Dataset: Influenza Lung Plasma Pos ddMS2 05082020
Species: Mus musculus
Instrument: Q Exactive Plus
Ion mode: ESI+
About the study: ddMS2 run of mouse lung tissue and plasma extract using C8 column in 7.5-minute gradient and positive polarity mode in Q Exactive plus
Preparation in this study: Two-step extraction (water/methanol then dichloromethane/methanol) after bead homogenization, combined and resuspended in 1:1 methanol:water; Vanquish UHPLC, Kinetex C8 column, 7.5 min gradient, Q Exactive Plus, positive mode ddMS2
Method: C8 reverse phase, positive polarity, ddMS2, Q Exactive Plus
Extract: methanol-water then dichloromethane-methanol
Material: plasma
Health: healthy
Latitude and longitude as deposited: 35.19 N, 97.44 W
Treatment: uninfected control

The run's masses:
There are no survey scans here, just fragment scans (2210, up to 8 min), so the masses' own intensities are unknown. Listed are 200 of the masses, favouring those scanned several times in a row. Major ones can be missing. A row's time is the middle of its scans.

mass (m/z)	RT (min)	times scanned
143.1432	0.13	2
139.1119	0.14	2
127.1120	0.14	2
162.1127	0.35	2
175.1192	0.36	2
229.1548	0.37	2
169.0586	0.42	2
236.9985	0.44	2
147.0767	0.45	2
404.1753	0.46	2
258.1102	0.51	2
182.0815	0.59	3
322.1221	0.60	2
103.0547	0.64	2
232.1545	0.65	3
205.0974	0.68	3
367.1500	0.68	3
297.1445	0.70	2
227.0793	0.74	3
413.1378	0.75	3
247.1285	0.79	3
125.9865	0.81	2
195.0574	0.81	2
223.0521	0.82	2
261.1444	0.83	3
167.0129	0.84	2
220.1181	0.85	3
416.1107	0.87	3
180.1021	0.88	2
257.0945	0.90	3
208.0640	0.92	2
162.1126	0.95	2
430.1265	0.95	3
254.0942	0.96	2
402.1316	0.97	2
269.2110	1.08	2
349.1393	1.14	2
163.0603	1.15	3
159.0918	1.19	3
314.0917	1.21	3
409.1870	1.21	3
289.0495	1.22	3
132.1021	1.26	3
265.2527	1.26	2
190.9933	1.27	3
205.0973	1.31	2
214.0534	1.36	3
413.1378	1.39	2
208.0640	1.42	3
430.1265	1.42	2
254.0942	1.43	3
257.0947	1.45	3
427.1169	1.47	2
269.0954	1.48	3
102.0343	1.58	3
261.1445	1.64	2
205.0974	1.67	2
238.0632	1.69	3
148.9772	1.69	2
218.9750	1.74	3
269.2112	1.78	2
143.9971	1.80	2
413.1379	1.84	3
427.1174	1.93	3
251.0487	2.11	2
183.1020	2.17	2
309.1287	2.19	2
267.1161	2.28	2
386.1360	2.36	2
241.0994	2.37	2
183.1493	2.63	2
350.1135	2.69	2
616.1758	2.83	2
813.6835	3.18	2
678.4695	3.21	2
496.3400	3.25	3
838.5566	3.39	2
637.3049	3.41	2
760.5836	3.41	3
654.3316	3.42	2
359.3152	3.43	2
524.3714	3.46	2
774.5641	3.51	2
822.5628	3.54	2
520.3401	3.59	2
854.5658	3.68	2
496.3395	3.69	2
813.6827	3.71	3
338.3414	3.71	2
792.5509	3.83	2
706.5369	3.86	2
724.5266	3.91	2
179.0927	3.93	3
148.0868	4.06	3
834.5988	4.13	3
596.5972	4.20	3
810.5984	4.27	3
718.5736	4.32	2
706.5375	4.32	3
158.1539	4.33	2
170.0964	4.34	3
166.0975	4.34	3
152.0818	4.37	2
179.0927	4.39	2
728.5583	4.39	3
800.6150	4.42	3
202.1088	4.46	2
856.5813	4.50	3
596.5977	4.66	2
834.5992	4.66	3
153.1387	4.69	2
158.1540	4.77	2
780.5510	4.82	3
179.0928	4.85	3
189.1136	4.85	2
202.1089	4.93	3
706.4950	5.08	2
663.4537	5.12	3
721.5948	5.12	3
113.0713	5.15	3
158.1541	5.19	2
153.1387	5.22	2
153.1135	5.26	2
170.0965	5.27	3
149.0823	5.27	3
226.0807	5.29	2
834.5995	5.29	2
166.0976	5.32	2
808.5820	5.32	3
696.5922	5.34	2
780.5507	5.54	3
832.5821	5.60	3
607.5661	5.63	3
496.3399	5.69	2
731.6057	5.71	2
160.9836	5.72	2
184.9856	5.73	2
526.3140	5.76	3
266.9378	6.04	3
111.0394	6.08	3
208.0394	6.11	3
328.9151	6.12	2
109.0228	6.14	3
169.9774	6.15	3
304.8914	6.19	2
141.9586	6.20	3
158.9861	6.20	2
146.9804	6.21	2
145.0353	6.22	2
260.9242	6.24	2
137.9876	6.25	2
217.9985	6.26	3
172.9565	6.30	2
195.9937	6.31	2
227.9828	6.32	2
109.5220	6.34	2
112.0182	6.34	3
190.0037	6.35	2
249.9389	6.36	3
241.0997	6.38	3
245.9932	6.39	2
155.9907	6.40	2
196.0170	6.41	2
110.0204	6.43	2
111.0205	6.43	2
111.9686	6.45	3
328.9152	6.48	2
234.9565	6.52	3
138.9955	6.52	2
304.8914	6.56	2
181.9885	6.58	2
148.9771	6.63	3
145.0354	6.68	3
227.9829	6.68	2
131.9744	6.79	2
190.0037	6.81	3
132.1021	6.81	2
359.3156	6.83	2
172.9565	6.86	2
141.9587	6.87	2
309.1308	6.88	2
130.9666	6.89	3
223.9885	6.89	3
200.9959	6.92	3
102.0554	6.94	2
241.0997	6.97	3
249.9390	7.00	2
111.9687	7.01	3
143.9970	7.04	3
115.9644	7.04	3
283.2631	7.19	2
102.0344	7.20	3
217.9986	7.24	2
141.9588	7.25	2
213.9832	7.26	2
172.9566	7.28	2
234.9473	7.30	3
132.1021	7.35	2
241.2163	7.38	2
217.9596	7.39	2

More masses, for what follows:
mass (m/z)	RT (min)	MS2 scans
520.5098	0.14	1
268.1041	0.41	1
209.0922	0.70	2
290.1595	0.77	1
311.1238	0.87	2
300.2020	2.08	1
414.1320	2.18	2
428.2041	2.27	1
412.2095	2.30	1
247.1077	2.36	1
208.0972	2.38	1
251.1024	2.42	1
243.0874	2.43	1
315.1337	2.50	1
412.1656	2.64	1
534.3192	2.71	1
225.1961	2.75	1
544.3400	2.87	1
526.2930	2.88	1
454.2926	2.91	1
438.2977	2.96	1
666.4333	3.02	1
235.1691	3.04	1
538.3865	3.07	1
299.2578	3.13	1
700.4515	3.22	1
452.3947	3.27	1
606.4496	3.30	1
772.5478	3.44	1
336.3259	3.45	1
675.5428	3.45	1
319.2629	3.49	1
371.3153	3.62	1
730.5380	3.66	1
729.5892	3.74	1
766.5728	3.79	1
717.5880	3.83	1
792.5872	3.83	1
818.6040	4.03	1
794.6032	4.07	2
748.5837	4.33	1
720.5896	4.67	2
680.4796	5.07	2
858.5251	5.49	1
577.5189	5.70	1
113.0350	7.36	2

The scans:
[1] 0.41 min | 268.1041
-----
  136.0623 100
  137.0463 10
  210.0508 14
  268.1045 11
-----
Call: [M+H]+ of C10H13N5O4, probably Adenosine, Nc1ncnc2c1ncn2C1OC(CO)C(O)C1O. Likely class: Purine nucleosides.
Ranked candidates for C10H13N5O4 [M+H]+: Adenosine, Nc1ncnc2c1ncn2C1OC(CO)C(O)C1O: 0.82; other: 0.18
Peak assignments: 136.0623 C5H6N5+ protonated adenine; 137.0463 C5H5N4O+; 268.1045 C10H14N5O4+ precursor

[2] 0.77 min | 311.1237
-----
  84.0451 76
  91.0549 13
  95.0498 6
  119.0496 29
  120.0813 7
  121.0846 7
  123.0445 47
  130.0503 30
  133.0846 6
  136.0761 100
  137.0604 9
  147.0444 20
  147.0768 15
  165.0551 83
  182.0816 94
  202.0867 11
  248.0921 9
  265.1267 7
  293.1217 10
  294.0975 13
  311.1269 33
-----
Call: [M+H]+ of Glutamyltyrosine (C14H18N2O6); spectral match. NC(CCC(=O)NC(Cc1ccc(O)cc1)C(=O)O)C(=O)O Stereochemistry is not determined. (Organic acids and derivatives / Carboxylic acids and derivatives).
Peak assignments: 84.0451 C4H6NO+; 91.0549 C7H7+ benzyl/tropylium; 95.0498 C6H7O+; 119.0496 C8H7O+; 123.0445 C7H7O2+; 130.0503 C5H8NO3+; 136.0761 C8H10NO+ tyrosine immonium; 147.0444 C9H7O2+; 165.0551 C9H9O3+; 182.0816 C9H12NO3+; 202.0867 C12H12NO2+; 248.0921 C13H14NO4+ (loss of CH5NO2); 311.1269 C14H19N2O6+ precursor

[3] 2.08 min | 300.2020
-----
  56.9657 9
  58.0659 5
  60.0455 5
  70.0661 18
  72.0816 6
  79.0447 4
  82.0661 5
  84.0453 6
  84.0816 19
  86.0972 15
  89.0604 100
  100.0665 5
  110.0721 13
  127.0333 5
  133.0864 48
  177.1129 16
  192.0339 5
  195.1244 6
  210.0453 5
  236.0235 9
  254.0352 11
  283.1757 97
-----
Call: Best structure, with high confidence: Hexaethylene glycol, OCCOCCOCCOCCOCCOCCO (C12H26O7, [M+NH4]+). Likely class: Organooxygen compounds.
Ranked candidates for C12H26O7 [M+NH4]+: Hexaethylene glycol, OCCOCCOCCOCCOCCOCCO: 0.94; other: 0.06
Peak assignments: 89.0604 C4H9O2+; 133.0864 C6H13O3+; 195.1244 C8H19O5+; 283.1757 C12H27O7+ (loss of NH3)

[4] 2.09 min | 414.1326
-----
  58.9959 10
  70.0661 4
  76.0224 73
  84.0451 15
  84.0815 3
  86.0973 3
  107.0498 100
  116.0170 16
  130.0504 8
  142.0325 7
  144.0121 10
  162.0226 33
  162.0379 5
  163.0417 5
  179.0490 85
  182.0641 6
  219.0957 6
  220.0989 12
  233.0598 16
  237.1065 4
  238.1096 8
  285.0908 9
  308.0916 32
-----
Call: C17H23N3O7S, seen as [M+H]+. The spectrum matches S-(4-Hydroxybenzyl)glutathione, NC(CCC(=O)NC(CSCc1ccc(O)cc1)C(=O)NCC(=O)O)C(=O)O (MSI level 2). Alternative with the same formula: C=CC=CC=CC(=O)NC(CCC(=O)NC(CS)C(=O)NCC(=O)O)C(=O)O. Class: Carboxylic acids and derivatives.
Peak assignments: 58.9959 C2H3S+; 76.0224 C2H6NS+; 84.0451 C4H6NO+; 107.0498 C7H7O+; 116.0170 C4H6NOS+; 130.0504 C5H8NO3+; 142.0325 C6H8NOS+; 144.0121 C5H6NO2S+; 162.0226 C5H8NO3S+; 179.0490 C5H11N2O3S+; 182.0641 C9H12NOS+; 285.0908 C12H17N2O4S+; 308.0916 C10H18N3O6S+

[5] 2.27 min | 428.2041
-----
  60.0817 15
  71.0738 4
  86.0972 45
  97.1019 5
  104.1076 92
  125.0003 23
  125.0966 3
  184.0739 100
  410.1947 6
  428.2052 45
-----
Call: Likely the lipid LPC 9:1;O2 (C17H34NO9P, [M+H]+).
Peak assignments: 60.0817 C3H10N+; 86.0972 C5H12N+; 97.1019 C7H13+; 104.1076 C5H14NO+; 125.0003 C2H6O4P+; 184.0739 C5H15NO4P+; 410.1947 C17H33NO8P+ (loss of H2O); 428.2052 C17H35NO9P+ precursor

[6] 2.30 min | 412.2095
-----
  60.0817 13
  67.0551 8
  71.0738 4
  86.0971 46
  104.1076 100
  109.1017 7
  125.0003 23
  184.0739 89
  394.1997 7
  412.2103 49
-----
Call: A weak lead: LPC 9:1;O, C17H34NO8P, [M+H]+.
Peak assignments: 60.0817 C3H10N+; 67.0551 C5H7+; 86.0971 C5H12N+; 104.1076 C5H14NO+; 109.1017 C8H13+; 125.0003 C2H6O4P+; 184.0739 C5H15NO4P+; 394.1997 C17H33NO7P+ (loss of H2O); 412.2103 C17H35NO8P+ precursor

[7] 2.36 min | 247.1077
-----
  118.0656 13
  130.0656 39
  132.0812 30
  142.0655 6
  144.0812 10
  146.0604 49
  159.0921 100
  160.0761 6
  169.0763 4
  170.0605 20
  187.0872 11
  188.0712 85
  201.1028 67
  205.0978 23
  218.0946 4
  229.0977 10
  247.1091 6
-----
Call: Putatively N-Acetyltryptophan (C13H14N2O3, [M+H]+): C(C)(=O)NC(Cc1c[nH]c2ccccc12)C(=O)O. Class: Carboxylic acids and derivatives.
Peak assignments: 118.0656 C8H8N+; 130.0656 C9H8N+ indolylmethyl (quinolinium); 132.0812 C9H10N+; 142.0655 C10H8N+; 144.0812 C10H10N+; 146.0604 C9H8NO+; 159.0921 C10H11N2+ tryptophan immonium; 160.0761 C10H10NO+ (loss of C3H5NO2); 169.0763 C11H9N2+ (loss of C2H6O3); 170.0605 C11H8NO+ (loss of C2H7NO2); 187.0872 C11H11N2O+ (loss of C2H4O2); 188.0712 C11H10NO2+ (loss of C2H5NO); 201.1028 C12H13N2O+ (loss of CH2O2); 205.0978 C11H13N2O2+ (loss of C2H2O); 229.0977 C13H13N2O2+ (loss of H2O); 247.1091 C13H15N2O3+ precursor

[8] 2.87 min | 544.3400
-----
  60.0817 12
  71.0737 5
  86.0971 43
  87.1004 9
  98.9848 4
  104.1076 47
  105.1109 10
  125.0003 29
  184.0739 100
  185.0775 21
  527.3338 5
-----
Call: Lipid: LPC 20:4 (C28H50NO7P, [M+H]+). The chain is known only by its carbons and double bonds.
Peak assignments: 60.0817 C3H10N+; 86.0971 C5H12N+; 98.9848 H4O4P+; 104.1076 C5H14NO+; 125.0003 C2H6O4P+; 184.0739 C5H15NO4P+

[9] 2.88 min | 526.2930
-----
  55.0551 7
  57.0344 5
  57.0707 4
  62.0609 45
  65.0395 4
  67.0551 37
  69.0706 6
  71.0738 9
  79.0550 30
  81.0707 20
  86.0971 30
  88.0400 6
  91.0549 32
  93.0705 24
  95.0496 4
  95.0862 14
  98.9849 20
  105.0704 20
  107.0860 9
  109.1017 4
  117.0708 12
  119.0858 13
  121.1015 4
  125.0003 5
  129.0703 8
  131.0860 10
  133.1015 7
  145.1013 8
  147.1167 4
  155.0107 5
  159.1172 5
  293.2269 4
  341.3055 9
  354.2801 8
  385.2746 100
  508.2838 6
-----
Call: Level 3: LPE 22:6 | C27H44NO7P | [M+H]+. The chain is known only by its carbons and double bonds.
Peak assignments: 55.0551 C4H7+; 57.0344 C3H5O+; 62.0609 C2H8NO+; 65.0395 C5H5+; 67.0551 C5H7+; 69.0706 C5H9+; 79.0550 C6H7+; 81.0707 C6H9+; 88.0400 C3H6NO2+; 91.0549 C7H7+; 93.0705 C7H9+; 95.0862 C7H11+; 98.9849 H4O4P+; 105.0704 C8H9+; 107.0860 C8H11+; 109.1017 C8H13+; 117.0708 C9H9+; 119.0858 C9H11+; 121.1015 C9H13+; 129.0703 C10H9+; 131.0860 C10H11+; 133.1015 C10H13+; 145.1013 C11H13+; 147.1167 C11H15+; 155.0107 C3H8O5P+; 159.1172 C12H15+; 341.3055 C21H41O3+; 508.2838 C27H43NO6P+ (loss of H2O)

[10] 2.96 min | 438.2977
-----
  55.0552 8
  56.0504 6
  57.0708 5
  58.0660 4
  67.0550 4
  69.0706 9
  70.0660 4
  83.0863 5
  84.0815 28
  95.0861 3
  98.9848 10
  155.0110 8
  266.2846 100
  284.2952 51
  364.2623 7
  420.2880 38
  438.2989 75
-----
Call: Lipid LPE O-16:1 (C21H44NO6P, [M+H]+), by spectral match. The chain is known only by its carbons and double bonds. Belongs to ether lysophosphatidylethanolamine.
Peak assignments: 83.0863 C6H11+; 84.0815 C5H10N+; 95.0861 C7H11+; 98.9848 H4O4P+; 155.0110 C3H8O5P+; 266.2846 C18H36N+; 284.2952 C18H38NO+; 364.2623 C18H39NO4P+ (loss of C3H6O2); 420.2880 C21H43NO5P+ (loss of H2O); 438.2989 C21H45NO6P+ precursor

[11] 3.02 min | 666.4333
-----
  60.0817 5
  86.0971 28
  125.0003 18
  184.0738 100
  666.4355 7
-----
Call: A weak lead: PC 25:1;O2, C33H64NO10P, [M+H]+.
Peak assignments: 60.0817 C3H10N+; 86.0971 C5H12N+; 125.0003 C2H6O4P+; 184.0738 C5H15NO4P+; 666.4355 C33H65NO10P+ precursor

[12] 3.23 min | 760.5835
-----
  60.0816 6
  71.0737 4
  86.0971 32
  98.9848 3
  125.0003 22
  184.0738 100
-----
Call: phosphatidylcholine; PC 34:1; C42H82NO8P; [M+H]+.
Peak assignments: 60.0816 C3H10N+; 86.0971 C5H12N+; 125.0003 C2H6O4P+; 184.0738 C5H15NO4P+

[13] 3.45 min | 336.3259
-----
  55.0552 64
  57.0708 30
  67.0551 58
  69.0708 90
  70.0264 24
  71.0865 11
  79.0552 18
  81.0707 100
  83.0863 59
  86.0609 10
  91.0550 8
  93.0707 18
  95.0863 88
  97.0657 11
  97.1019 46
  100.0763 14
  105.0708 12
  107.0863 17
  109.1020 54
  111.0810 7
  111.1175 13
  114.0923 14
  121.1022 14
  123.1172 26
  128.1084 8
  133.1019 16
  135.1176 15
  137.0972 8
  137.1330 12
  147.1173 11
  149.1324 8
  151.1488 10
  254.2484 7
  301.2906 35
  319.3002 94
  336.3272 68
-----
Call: A weak lead: FA 22:2 amide, C22H41NO, [M+H]+.
Peak assignments: 55.0552 C4H7+; 57.0708 C4H9+; 67.0551 C5H7+; 69.0708 C5H9+; 71.0865 C5H11+; 79.0552 C6H7+; 81.0707 C6H9+; 83.0863 C6H11+; 86.0609 C4H8NO+; 91.0550 C7H7+; 93.0707 C7H9+; 95.0863 C7H11+; 97.0657 C6H9O+; 97.1019 C7H13+; 100.0763 C5H10NO+; 105.0708 C8H9+; 107.0863 C8H11+; 109.1020 C8H13+; 111.0810 C7H11O+; 111.1175 C8H15+; 114.0923 C6H12NO+; 121.1022 C9H13+; 123.1172 C9H15+; 128.1084 C7H14NO+; 133.1019 C10H13+; 135.1176 C10H15+; 137.0972 C9H13O+; 137.1330 C10H17+; 147.1173 C11H15+; 149.1324 C11H17+; 151.1488 C11H19+; 254.2484 C16H32NO+ (loss of C6H10); 301.2906 C22H37+ (loss of H2O + NH3); 319.3002 C22H39O+ (loss of NH3); 336.3272 C22H42NO+ precursor

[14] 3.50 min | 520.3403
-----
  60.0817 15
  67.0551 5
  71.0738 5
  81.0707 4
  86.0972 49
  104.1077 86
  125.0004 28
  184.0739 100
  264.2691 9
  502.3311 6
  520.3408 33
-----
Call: Fragments are those of a lysophosphatidylcholine. Mass fits LPC 18:2, C26H50NO7P, as [M+H]+. Double-bond position and branching are not determined.
Peak assignments: 60.0817 C3H10N+; 67.0551 C5H7+; 86.0972 C5H12N+; 104.1077 C5H14NO+; 125.0004 C2H6O4P+; 184.0739 C5H15NO4P+; 264.2691 C18H34N+; 502.3311 C26H49NO6P+ (loss of H2O); 520.3408 C26H51NO7P+ precursor

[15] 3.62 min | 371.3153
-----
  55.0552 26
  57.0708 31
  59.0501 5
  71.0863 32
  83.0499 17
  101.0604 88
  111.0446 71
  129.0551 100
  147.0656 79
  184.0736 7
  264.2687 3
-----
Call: Putatively Di(2-ethylhexyl) adipate (C22H42O4, [M+H]+): CCCCC(CC)COC(=O)CCCCC(=O)OCC(CC)CCCC Stereochemistry is not determined. Class: Fatty Acyls.
Peak assignments: 55.0552 C4H7+; 57.0708 C4H9+; 71.0863 C5H11+; 83.0499 C5H7O+; 101.0604 C5H9O2+; 111.0446 C6H7O2+; 129.0551 C6H9O3+; 147.0656 C6H11O4+

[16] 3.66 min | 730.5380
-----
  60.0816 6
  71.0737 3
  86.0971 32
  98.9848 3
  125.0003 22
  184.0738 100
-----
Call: Fragments are those of a phosphatidylcholine. Mass fits PC 32:2, C40H76NO8P, as [M+H]+. Sum composition; the individual chains are not resolved.
Peak assignments: 60.0816 C3H10N+; 86.0971 C5H12N+; 125.0003 C2H6O4P+; 184.0738 C5H15NO4P+

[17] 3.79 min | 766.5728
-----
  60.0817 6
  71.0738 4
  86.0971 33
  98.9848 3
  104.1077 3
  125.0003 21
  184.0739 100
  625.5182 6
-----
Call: [M+H]+ of PC O-36:5, C44H80NO7P (rule-based lipid annotation).
Peak assignments: 60.0817 C3H10N+; 86.0971 C5H12N+; 125.0003 C2H6O4P+; 184.0739 C5H15NO4P+; 625.5182 C34H74O7P+

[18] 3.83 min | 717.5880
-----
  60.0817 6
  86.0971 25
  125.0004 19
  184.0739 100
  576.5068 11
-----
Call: Fragments are those of a sphingomyelin. Mass fits SM 35:1;O2, C40H81N2O6P, as [M+H]+. Sum composition; the individual chains are not resolved.
Peak assignments: 60.0817 C3H10N+; 86.0971 C5H12N+; 125.0004 C2H6O4P+; 184.0739 C5H15NO4P+

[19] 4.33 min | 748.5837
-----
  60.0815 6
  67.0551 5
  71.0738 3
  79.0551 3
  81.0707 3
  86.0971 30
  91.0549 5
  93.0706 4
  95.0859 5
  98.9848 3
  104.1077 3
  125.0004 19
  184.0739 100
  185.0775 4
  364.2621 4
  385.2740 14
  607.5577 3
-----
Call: Level 3: PC 33:0 | C41H82NO8P | [M+H]+.
Peak assignments: 60.0815 C3H10N+; 67.0551 C5H7+; 86.0971 C5H12N+; 91.0549 C7H7+; 95.0859 C7H11+; 125.0004 C2H6O4P+; 184.0739 C5H15NO4P+; 385.2740 C18H42O6P+

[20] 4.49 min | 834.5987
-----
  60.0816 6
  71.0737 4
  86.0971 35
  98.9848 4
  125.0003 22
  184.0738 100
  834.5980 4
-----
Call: [M+H]+ of PC 40:6, C48H84NO8P.
Peak assignments: 60.0816 C3H10N+; 86.0971 C5H12N+; 125.0003 C2H6O4P+; 184.0738 C5H15NO4P+; 834.5980 C48H85NO8P+ precursor

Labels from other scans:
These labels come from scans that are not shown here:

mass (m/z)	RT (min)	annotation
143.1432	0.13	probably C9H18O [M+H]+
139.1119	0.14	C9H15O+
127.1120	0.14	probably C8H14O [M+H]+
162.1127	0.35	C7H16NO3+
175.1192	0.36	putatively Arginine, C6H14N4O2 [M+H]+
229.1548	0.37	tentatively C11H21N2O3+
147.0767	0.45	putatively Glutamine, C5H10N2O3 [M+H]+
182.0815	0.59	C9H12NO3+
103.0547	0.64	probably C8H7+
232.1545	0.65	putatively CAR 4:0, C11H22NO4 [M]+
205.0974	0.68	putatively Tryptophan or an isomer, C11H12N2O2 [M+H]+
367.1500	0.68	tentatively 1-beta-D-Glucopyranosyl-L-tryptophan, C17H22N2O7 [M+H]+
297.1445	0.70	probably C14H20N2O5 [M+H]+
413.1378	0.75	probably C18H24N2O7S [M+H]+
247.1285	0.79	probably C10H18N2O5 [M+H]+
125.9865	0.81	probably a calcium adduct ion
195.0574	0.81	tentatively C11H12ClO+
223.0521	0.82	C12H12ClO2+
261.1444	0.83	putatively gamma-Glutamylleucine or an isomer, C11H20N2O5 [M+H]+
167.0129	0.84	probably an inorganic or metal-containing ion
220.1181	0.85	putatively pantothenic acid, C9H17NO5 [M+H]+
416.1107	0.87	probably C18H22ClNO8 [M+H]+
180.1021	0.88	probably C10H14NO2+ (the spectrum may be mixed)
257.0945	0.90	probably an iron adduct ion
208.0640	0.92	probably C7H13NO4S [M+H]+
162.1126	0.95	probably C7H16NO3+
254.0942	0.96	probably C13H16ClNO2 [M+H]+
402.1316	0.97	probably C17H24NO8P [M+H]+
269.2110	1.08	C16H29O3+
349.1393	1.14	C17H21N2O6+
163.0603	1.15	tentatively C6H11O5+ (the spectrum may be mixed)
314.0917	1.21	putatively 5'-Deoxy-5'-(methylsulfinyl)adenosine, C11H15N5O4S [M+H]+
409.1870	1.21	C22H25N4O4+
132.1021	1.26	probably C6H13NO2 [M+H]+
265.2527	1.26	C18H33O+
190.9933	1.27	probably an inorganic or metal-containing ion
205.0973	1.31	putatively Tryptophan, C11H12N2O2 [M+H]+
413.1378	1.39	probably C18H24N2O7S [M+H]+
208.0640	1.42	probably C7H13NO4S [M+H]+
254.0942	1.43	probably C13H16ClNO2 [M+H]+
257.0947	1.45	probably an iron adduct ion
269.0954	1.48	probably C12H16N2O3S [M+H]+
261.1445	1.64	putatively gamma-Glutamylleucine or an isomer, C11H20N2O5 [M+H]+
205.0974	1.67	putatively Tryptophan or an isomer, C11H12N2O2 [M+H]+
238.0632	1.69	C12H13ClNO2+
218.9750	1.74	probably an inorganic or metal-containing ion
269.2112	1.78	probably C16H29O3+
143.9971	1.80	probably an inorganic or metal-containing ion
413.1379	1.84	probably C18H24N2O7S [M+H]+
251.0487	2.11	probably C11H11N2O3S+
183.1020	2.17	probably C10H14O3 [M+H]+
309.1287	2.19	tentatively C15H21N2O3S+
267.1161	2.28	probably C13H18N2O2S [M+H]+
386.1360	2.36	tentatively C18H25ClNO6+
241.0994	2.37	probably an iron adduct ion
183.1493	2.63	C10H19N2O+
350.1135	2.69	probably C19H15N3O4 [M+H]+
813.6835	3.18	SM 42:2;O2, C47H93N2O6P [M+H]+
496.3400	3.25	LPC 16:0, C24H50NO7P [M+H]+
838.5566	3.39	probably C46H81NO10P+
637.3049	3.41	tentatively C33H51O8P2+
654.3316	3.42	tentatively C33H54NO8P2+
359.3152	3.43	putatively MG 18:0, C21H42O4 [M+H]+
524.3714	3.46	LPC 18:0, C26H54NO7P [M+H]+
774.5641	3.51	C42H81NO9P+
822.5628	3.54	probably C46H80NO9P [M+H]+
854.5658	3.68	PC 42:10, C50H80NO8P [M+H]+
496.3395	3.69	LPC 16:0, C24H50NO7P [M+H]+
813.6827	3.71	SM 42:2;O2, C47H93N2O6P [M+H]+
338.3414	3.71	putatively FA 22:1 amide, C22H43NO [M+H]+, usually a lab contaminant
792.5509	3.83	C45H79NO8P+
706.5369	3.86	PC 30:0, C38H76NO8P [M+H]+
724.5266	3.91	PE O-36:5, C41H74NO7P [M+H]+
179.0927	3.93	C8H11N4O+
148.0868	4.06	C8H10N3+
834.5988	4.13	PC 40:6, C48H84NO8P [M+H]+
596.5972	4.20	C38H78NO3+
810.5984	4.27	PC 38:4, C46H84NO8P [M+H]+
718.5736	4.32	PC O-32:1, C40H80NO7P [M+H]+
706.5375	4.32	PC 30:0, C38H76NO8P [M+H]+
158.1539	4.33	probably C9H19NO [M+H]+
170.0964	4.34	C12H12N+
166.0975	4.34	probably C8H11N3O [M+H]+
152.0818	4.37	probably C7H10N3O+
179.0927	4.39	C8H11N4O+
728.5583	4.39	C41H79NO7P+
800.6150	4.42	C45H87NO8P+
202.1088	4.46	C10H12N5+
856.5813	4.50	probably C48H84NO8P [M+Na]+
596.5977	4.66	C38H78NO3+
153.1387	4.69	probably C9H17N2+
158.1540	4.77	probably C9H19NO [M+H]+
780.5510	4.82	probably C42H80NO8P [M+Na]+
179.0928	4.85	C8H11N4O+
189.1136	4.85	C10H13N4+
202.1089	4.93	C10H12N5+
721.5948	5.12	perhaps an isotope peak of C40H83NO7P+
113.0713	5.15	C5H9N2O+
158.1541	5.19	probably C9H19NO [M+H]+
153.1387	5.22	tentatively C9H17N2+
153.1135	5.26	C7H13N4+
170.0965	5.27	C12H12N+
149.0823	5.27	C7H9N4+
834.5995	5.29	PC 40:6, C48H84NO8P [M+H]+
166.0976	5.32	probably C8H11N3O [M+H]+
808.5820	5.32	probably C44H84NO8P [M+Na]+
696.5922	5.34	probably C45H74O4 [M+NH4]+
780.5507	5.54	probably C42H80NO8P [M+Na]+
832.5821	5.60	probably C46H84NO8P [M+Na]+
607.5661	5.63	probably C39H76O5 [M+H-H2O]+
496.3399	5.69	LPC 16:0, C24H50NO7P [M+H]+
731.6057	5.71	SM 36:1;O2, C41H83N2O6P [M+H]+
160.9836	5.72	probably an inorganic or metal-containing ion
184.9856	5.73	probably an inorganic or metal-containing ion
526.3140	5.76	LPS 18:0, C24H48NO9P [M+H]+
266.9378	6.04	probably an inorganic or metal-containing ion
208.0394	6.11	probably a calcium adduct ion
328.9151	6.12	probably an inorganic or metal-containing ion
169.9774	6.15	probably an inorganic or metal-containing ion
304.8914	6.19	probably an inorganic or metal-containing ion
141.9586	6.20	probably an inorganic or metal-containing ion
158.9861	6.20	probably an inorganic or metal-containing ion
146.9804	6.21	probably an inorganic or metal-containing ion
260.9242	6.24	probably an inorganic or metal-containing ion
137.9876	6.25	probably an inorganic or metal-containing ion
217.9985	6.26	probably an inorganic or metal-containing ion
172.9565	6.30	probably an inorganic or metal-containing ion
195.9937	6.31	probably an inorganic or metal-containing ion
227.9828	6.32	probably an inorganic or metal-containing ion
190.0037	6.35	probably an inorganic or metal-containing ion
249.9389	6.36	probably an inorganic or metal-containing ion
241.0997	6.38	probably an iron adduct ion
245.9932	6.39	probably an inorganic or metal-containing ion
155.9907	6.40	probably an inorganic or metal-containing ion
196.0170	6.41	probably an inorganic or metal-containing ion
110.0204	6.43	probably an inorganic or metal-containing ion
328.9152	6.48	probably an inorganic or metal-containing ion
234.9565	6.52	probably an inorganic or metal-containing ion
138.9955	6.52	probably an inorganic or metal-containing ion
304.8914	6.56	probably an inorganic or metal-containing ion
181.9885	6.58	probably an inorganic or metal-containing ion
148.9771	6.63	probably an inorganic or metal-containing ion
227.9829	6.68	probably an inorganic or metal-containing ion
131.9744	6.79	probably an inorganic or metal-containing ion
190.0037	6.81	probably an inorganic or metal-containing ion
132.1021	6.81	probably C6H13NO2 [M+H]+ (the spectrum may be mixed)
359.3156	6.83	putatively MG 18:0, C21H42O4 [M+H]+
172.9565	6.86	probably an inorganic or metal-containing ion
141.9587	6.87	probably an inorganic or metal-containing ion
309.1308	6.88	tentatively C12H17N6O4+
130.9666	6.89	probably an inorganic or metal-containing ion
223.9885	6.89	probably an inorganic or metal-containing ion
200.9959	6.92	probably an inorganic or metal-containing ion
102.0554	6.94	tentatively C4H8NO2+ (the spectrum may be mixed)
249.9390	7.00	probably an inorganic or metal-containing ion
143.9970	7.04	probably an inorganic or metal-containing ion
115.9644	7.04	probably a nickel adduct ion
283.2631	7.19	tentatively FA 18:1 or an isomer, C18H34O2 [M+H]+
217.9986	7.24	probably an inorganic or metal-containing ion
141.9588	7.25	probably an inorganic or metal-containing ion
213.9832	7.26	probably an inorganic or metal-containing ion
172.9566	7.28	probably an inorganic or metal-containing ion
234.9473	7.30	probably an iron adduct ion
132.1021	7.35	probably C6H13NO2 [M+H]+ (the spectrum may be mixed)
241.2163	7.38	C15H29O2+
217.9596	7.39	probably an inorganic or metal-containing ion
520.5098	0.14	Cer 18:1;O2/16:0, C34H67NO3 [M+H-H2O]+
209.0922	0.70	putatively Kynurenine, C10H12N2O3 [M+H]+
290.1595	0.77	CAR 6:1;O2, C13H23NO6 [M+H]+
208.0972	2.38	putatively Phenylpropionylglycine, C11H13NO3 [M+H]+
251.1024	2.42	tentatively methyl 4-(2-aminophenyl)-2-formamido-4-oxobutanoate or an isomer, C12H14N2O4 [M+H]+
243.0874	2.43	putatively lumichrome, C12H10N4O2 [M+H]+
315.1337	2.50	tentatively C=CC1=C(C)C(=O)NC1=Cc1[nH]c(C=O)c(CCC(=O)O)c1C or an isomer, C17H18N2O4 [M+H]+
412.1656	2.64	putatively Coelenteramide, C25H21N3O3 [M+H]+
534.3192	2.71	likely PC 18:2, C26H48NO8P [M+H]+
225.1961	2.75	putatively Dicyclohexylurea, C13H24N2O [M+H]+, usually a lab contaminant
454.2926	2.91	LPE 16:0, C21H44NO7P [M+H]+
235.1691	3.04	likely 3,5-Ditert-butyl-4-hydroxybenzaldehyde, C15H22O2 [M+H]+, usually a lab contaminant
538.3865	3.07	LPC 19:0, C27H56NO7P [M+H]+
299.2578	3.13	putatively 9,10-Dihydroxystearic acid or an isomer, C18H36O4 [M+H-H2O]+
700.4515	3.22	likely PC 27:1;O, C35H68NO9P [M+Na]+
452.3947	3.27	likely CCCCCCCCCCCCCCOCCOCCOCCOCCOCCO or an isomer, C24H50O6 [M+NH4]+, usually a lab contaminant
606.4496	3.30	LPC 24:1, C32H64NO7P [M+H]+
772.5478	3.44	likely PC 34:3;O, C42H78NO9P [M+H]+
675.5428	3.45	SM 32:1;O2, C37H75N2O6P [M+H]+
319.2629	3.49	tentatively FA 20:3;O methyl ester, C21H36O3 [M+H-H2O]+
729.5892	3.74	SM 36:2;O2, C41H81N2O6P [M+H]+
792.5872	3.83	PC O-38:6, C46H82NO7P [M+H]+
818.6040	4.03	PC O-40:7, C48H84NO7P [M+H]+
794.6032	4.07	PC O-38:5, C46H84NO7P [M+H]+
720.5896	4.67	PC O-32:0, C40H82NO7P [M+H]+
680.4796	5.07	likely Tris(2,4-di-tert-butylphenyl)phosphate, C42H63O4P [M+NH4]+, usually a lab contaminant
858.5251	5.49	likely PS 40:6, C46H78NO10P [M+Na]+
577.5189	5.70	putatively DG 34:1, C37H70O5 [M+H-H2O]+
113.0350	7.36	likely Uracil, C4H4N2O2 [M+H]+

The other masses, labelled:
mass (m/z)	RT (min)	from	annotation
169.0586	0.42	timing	probably [M+Na]+ of the molecule that gives 147.0767 (putatively Glutamine)
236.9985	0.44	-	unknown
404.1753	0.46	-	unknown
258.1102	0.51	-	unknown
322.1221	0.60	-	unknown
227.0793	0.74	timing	probably [M+Na]+ of the molecule that gives 205.0974 (putatively Tryptophan or an isomer)
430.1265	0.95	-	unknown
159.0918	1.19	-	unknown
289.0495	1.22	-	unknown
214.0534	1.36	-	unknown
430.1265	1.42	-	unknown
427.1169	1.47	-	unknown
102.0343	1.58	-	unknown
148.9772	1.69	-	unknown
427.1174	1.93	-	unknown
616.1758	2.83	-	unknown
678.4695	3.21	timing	probably [M+H]+ of the molecule that gives 700.4515 (likely PC 27:1;O)
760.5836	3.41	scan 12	PC 34:1, C42H82NO8P [M+H]+
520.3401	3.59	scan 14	LPC 18:2, C26H50NO7P [M+H]+
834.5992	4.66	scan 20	PC 40:6, C48H84NO8P [M+H]+
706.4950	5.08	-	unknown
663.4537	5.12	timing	probably [M+H]+ of the molecule that gives 680.4796 (likely Tris(2,4-di-tert-butylphenyl)phosphate), usually a lab contaminant
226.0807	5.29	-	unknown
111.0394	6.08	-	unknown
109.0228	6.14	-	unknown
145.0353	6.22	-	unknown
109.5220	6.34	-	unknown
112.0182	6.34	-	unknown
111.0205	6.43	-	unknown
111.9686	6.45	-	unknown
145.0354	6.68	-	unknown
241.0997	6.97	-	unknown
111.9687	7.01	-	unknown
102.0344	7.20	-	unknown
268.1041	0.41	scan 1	likely Adenosine, C10H13N5O4 [M+H]+
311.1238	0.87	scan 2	putatively Glutamyltyrosine, C14H18N2O6 [M+H]+
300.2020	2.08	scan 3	Hexaethylene glycol, C12H26O7 [M+NH4]+, usually a lab contaminant
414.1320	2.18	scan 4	putatively S-(4-Hydroxybenzyl)glutathione or an isomer, C17H23N3O7S [M+H]+
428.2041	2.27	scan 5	likely LPC 9:1;O2, C17H34NO9P [M+H]+
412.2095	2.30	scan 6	tentatively LPC 9:1;O, C17H34NO8P [M+H]+
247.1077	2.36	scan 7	putatively N-Acetyltryptophan, C13H14N2O3 [M+H]+
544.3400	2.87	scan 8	LPC 20:4, C28H50NO7P [M+H]+
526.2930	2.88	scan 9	LPE 22:6, C27H44NO7P [M+H]+
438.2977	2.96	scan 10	putatively LPE O-16:1, C21H44NO6P [M+H]+
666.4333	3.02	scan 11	tentatively PC 25:1;O2, C33H64NO10P [M+H]+
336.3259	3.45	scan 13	tentatively FA 22:2 amide, C22H41NO [M+H]+, usually a lab contaminant
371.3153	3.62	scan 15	putatively Di(2-ethylhexyl) adipate, C22H42O4 [M+H]+, usually a lab contaminant
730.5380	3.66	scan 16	PC 32:2, C40H76NO8P [M+H]+
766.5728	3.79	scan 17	PC O-36:5, C44H80NO7P [M+H]+
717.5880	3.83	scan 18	SM 35:1;O2, C40H81N2O6P [M+H]+
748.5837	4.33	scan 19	PC 33:0, C41H82NO8P [M+H]+

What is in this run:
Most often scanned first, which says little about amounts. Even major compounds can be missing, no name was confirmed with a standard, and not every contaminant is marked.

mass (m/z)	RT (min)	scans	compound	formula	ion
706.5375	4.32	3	PC 30:0	C38H76NO8P	[M+H]+
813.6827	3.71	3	SM 42:2;O2	C47H93N2O6P	[M+H]+
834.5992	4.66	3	PC 40:6	C48H84NO8P	[M+H]+
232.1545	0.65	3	putatively CAR 4:0	C11H22NO4	[M]+
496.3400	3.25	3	LPC 16:0	C24H50NO7P	[M+H]+
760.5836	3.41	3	PC 34:1	C42H82NO8P	[M+H]+
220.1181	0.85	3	putatively pantothenic acid	C9H17NO5	[M+H]+
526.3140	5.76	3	LPS 18:0	C24H48NO9P	[M+H]+
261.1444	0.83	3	putatively gamma-Glutamylleucine or an isomer	C11H20N2O5	[M+H]+
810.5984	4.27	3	PC 38:4	C46H84NO8P	[M+H]+
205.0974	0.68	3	putatively Tryptophan or an isomer	C11H12N2O2	[M+H]+
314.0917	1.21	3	putatively 5'-Deoxy-5'-(methylsulfinyl)adenosine	C11H15N5O4S	[M+H]+
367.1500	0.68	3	tentatively 1-beta-D-Glucopyranosyl-L-tryptophan	C17H22N2O7	[M+H]+
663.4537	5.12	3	likely Tris(2,4-di-tert-butylphenyl)phosphate, usually a lab contaminant	C42H63O4P	probably [M+H]+
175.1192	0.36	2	putatively Arginine	C6H14N4O2	[M+H]+
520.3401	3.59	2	LPC 18:2	C26H50NO7P	[M+H]+
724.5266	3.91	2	PE O-36:5	C41H74NO7P	[M+H]+
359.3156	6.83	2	putatively MG 18:0	C21H42O4	[M+H]+
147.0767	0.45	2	putatively Glutamine	C5H10N2O3	[M+H]+
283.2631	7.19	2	tentatively FA 18:1 or an isomer	C18H34O2	[M+H]+
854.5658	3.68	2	PC 42:10	C50H80NO8P	[M+H]+
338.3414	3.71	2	putatively FA 22:1 amide, usually a lab contaminant	C22H43NO	[M+H]+
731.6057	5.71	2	SM 36:1;O2	C41H83N2O6P	[M+H]+
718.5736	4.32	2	PC O-32:1	C40H80NO7P	[M+H]+
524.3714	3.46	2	LPC 18:0	C26H54NO7P	[M+H]+
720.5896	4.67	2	PC O-32:0	C40H82NO7P	[M+H]+
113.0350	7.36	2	likely Uracil	C4H4N2O2	[M+H]+
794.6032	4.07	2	PC O-38:5	C46H84NO7P	[M+H]+
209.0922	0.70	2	putatively Kynurenine	C10H12N2O3	[M+H]+
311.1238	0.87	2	putatively Glutamyltyrosine	C14H18N2O6	[M+H]+
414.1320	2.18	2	putatively S-(4-Hydroxybenzyl)glutathione or an isomer	C17H23N3O7S	[M+H]+
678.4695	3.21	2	likely PC 27:1;O	C35H68NO9P	probably [M+H]+
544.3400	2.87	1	LPC 20:4	C28H50NO7P	[M+H]+
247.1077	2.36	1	putatively N-Acetyltryptophan	C13H14N2O3	[M+H]+
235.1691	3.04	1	likely 3,5-Ditert-butyl-4-hydroxybenzaldehyde, usually a lab contaminant	C15H22O2	[M+H]+
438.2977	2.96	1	putatively LPE O-16:1	C21H44NO6P	[M+H]+
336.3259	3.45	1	tentatively FA 22:2 amide, usually a lab contaminant	C22H41NO	[M+H]+
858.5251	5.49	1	likely PS 40:6	C46H78NO10P	[M+Na]+
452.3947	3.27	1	likely CCCCCCCCCCCCCCOCCOCCOCCOCCOCCO or an isomer, usually a lab contaminant	C24H50O6	[M+NH4]+
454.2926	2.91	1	LPE 16:0	C21H44NO7P	[M+H]+
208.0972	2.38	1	putatively Phenylpropionylglycine	C11H13NO3	[M+H]+
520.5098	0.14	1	Cer 18:1;O2/16:0	C34H67NO3	[M+H-H2O]+
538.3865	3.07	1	LPC 19:0	C27H56NO7P	[M+H]+
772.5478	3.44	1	likely PC 34:3;O	C42H78NO9P	[M+H]+
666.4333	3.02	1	tentatively PC 25:1;O2	C33H64NO10P	[M+H]+
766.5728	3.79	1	PC O-36:5	C44H80NO7P	[M+H]+
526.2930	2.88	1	LPE 22:6	C27H44NO7P	[M+H]+
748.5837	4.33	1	PC 33:0	C41H82NO8P	[M+H]+
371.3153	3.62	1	putatively Di(2-ethylhexyl) adipate, usually a lab contaminant	C22H42O4	[M+H]+
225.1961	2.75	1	putatively Dicyclohexylurea, usually a lab contaminant	C13H24N2O	[M+H]+
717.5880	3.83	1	SM 35:1;O2	C40H81N2O6P	[M+H]+
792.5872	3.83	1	PC O-38:6	C46H82NO7P	[M+H]+
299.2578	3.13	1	putatively 9,10-Dihydroxystearic acid or an isomer	C18H36O4	[M+H-H2O]+
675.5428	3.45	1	SM 32:1;O2	C37H75N2O6P	[M+H]+
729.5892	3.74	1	SM 36:2;O2	C41H81N2O6P	[M+H]+
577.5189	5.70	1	putatively DG 34:1	C37H70O5	[M+H-H2O]+
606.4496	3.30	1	LPC 24:1	C32H64NO7P	[M+H]+
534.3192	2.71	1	likely PC 18:2	C26H48NO8P	[M+H]+
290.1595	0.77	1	CAR 6:1;O2	C13H23NO6	[M+H]+
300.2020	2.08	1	Hexaethylene glycol, usually a lab contaminant	C12H26O7	[M+NH4]+
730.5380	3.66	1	PC 32:2	C40H76NO8P	[M+H]+
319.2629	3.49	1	tentatively FA 20:3;O methyl ester	C21H36O3	[M+H-H2O]+
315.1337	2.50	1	tentatively C=CC1=C(C)C(=O)NC1=Cc1[nH]c(C=O)c(CCC(=O)O)c1C or an isomer	C17H18N2O4	[M+H]+
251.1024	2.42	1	tentatively methyl 4-(2-aminophenyl)-2-formamido-4-oxobutanoate or an isomer	C12H14N2O4	[M+H]+
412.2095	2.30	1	tentatively LPC 9:1;O	C17H34NO8P	[M+H]+
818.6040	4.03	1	PC O-40:7	C48H84NO7P	[M+H]+
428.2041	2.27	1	likely LPC 9:1;O2	C17H34NO9P	[M+H]+
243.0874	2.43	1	putatively lumichrome	C12H10N4O2	[M+H]+
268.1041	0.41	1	likely Adenosine	C10H13N5O4	[M+H]+
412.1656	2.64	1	putatively Coelenteramide	C25H21N3O3	[M+H]+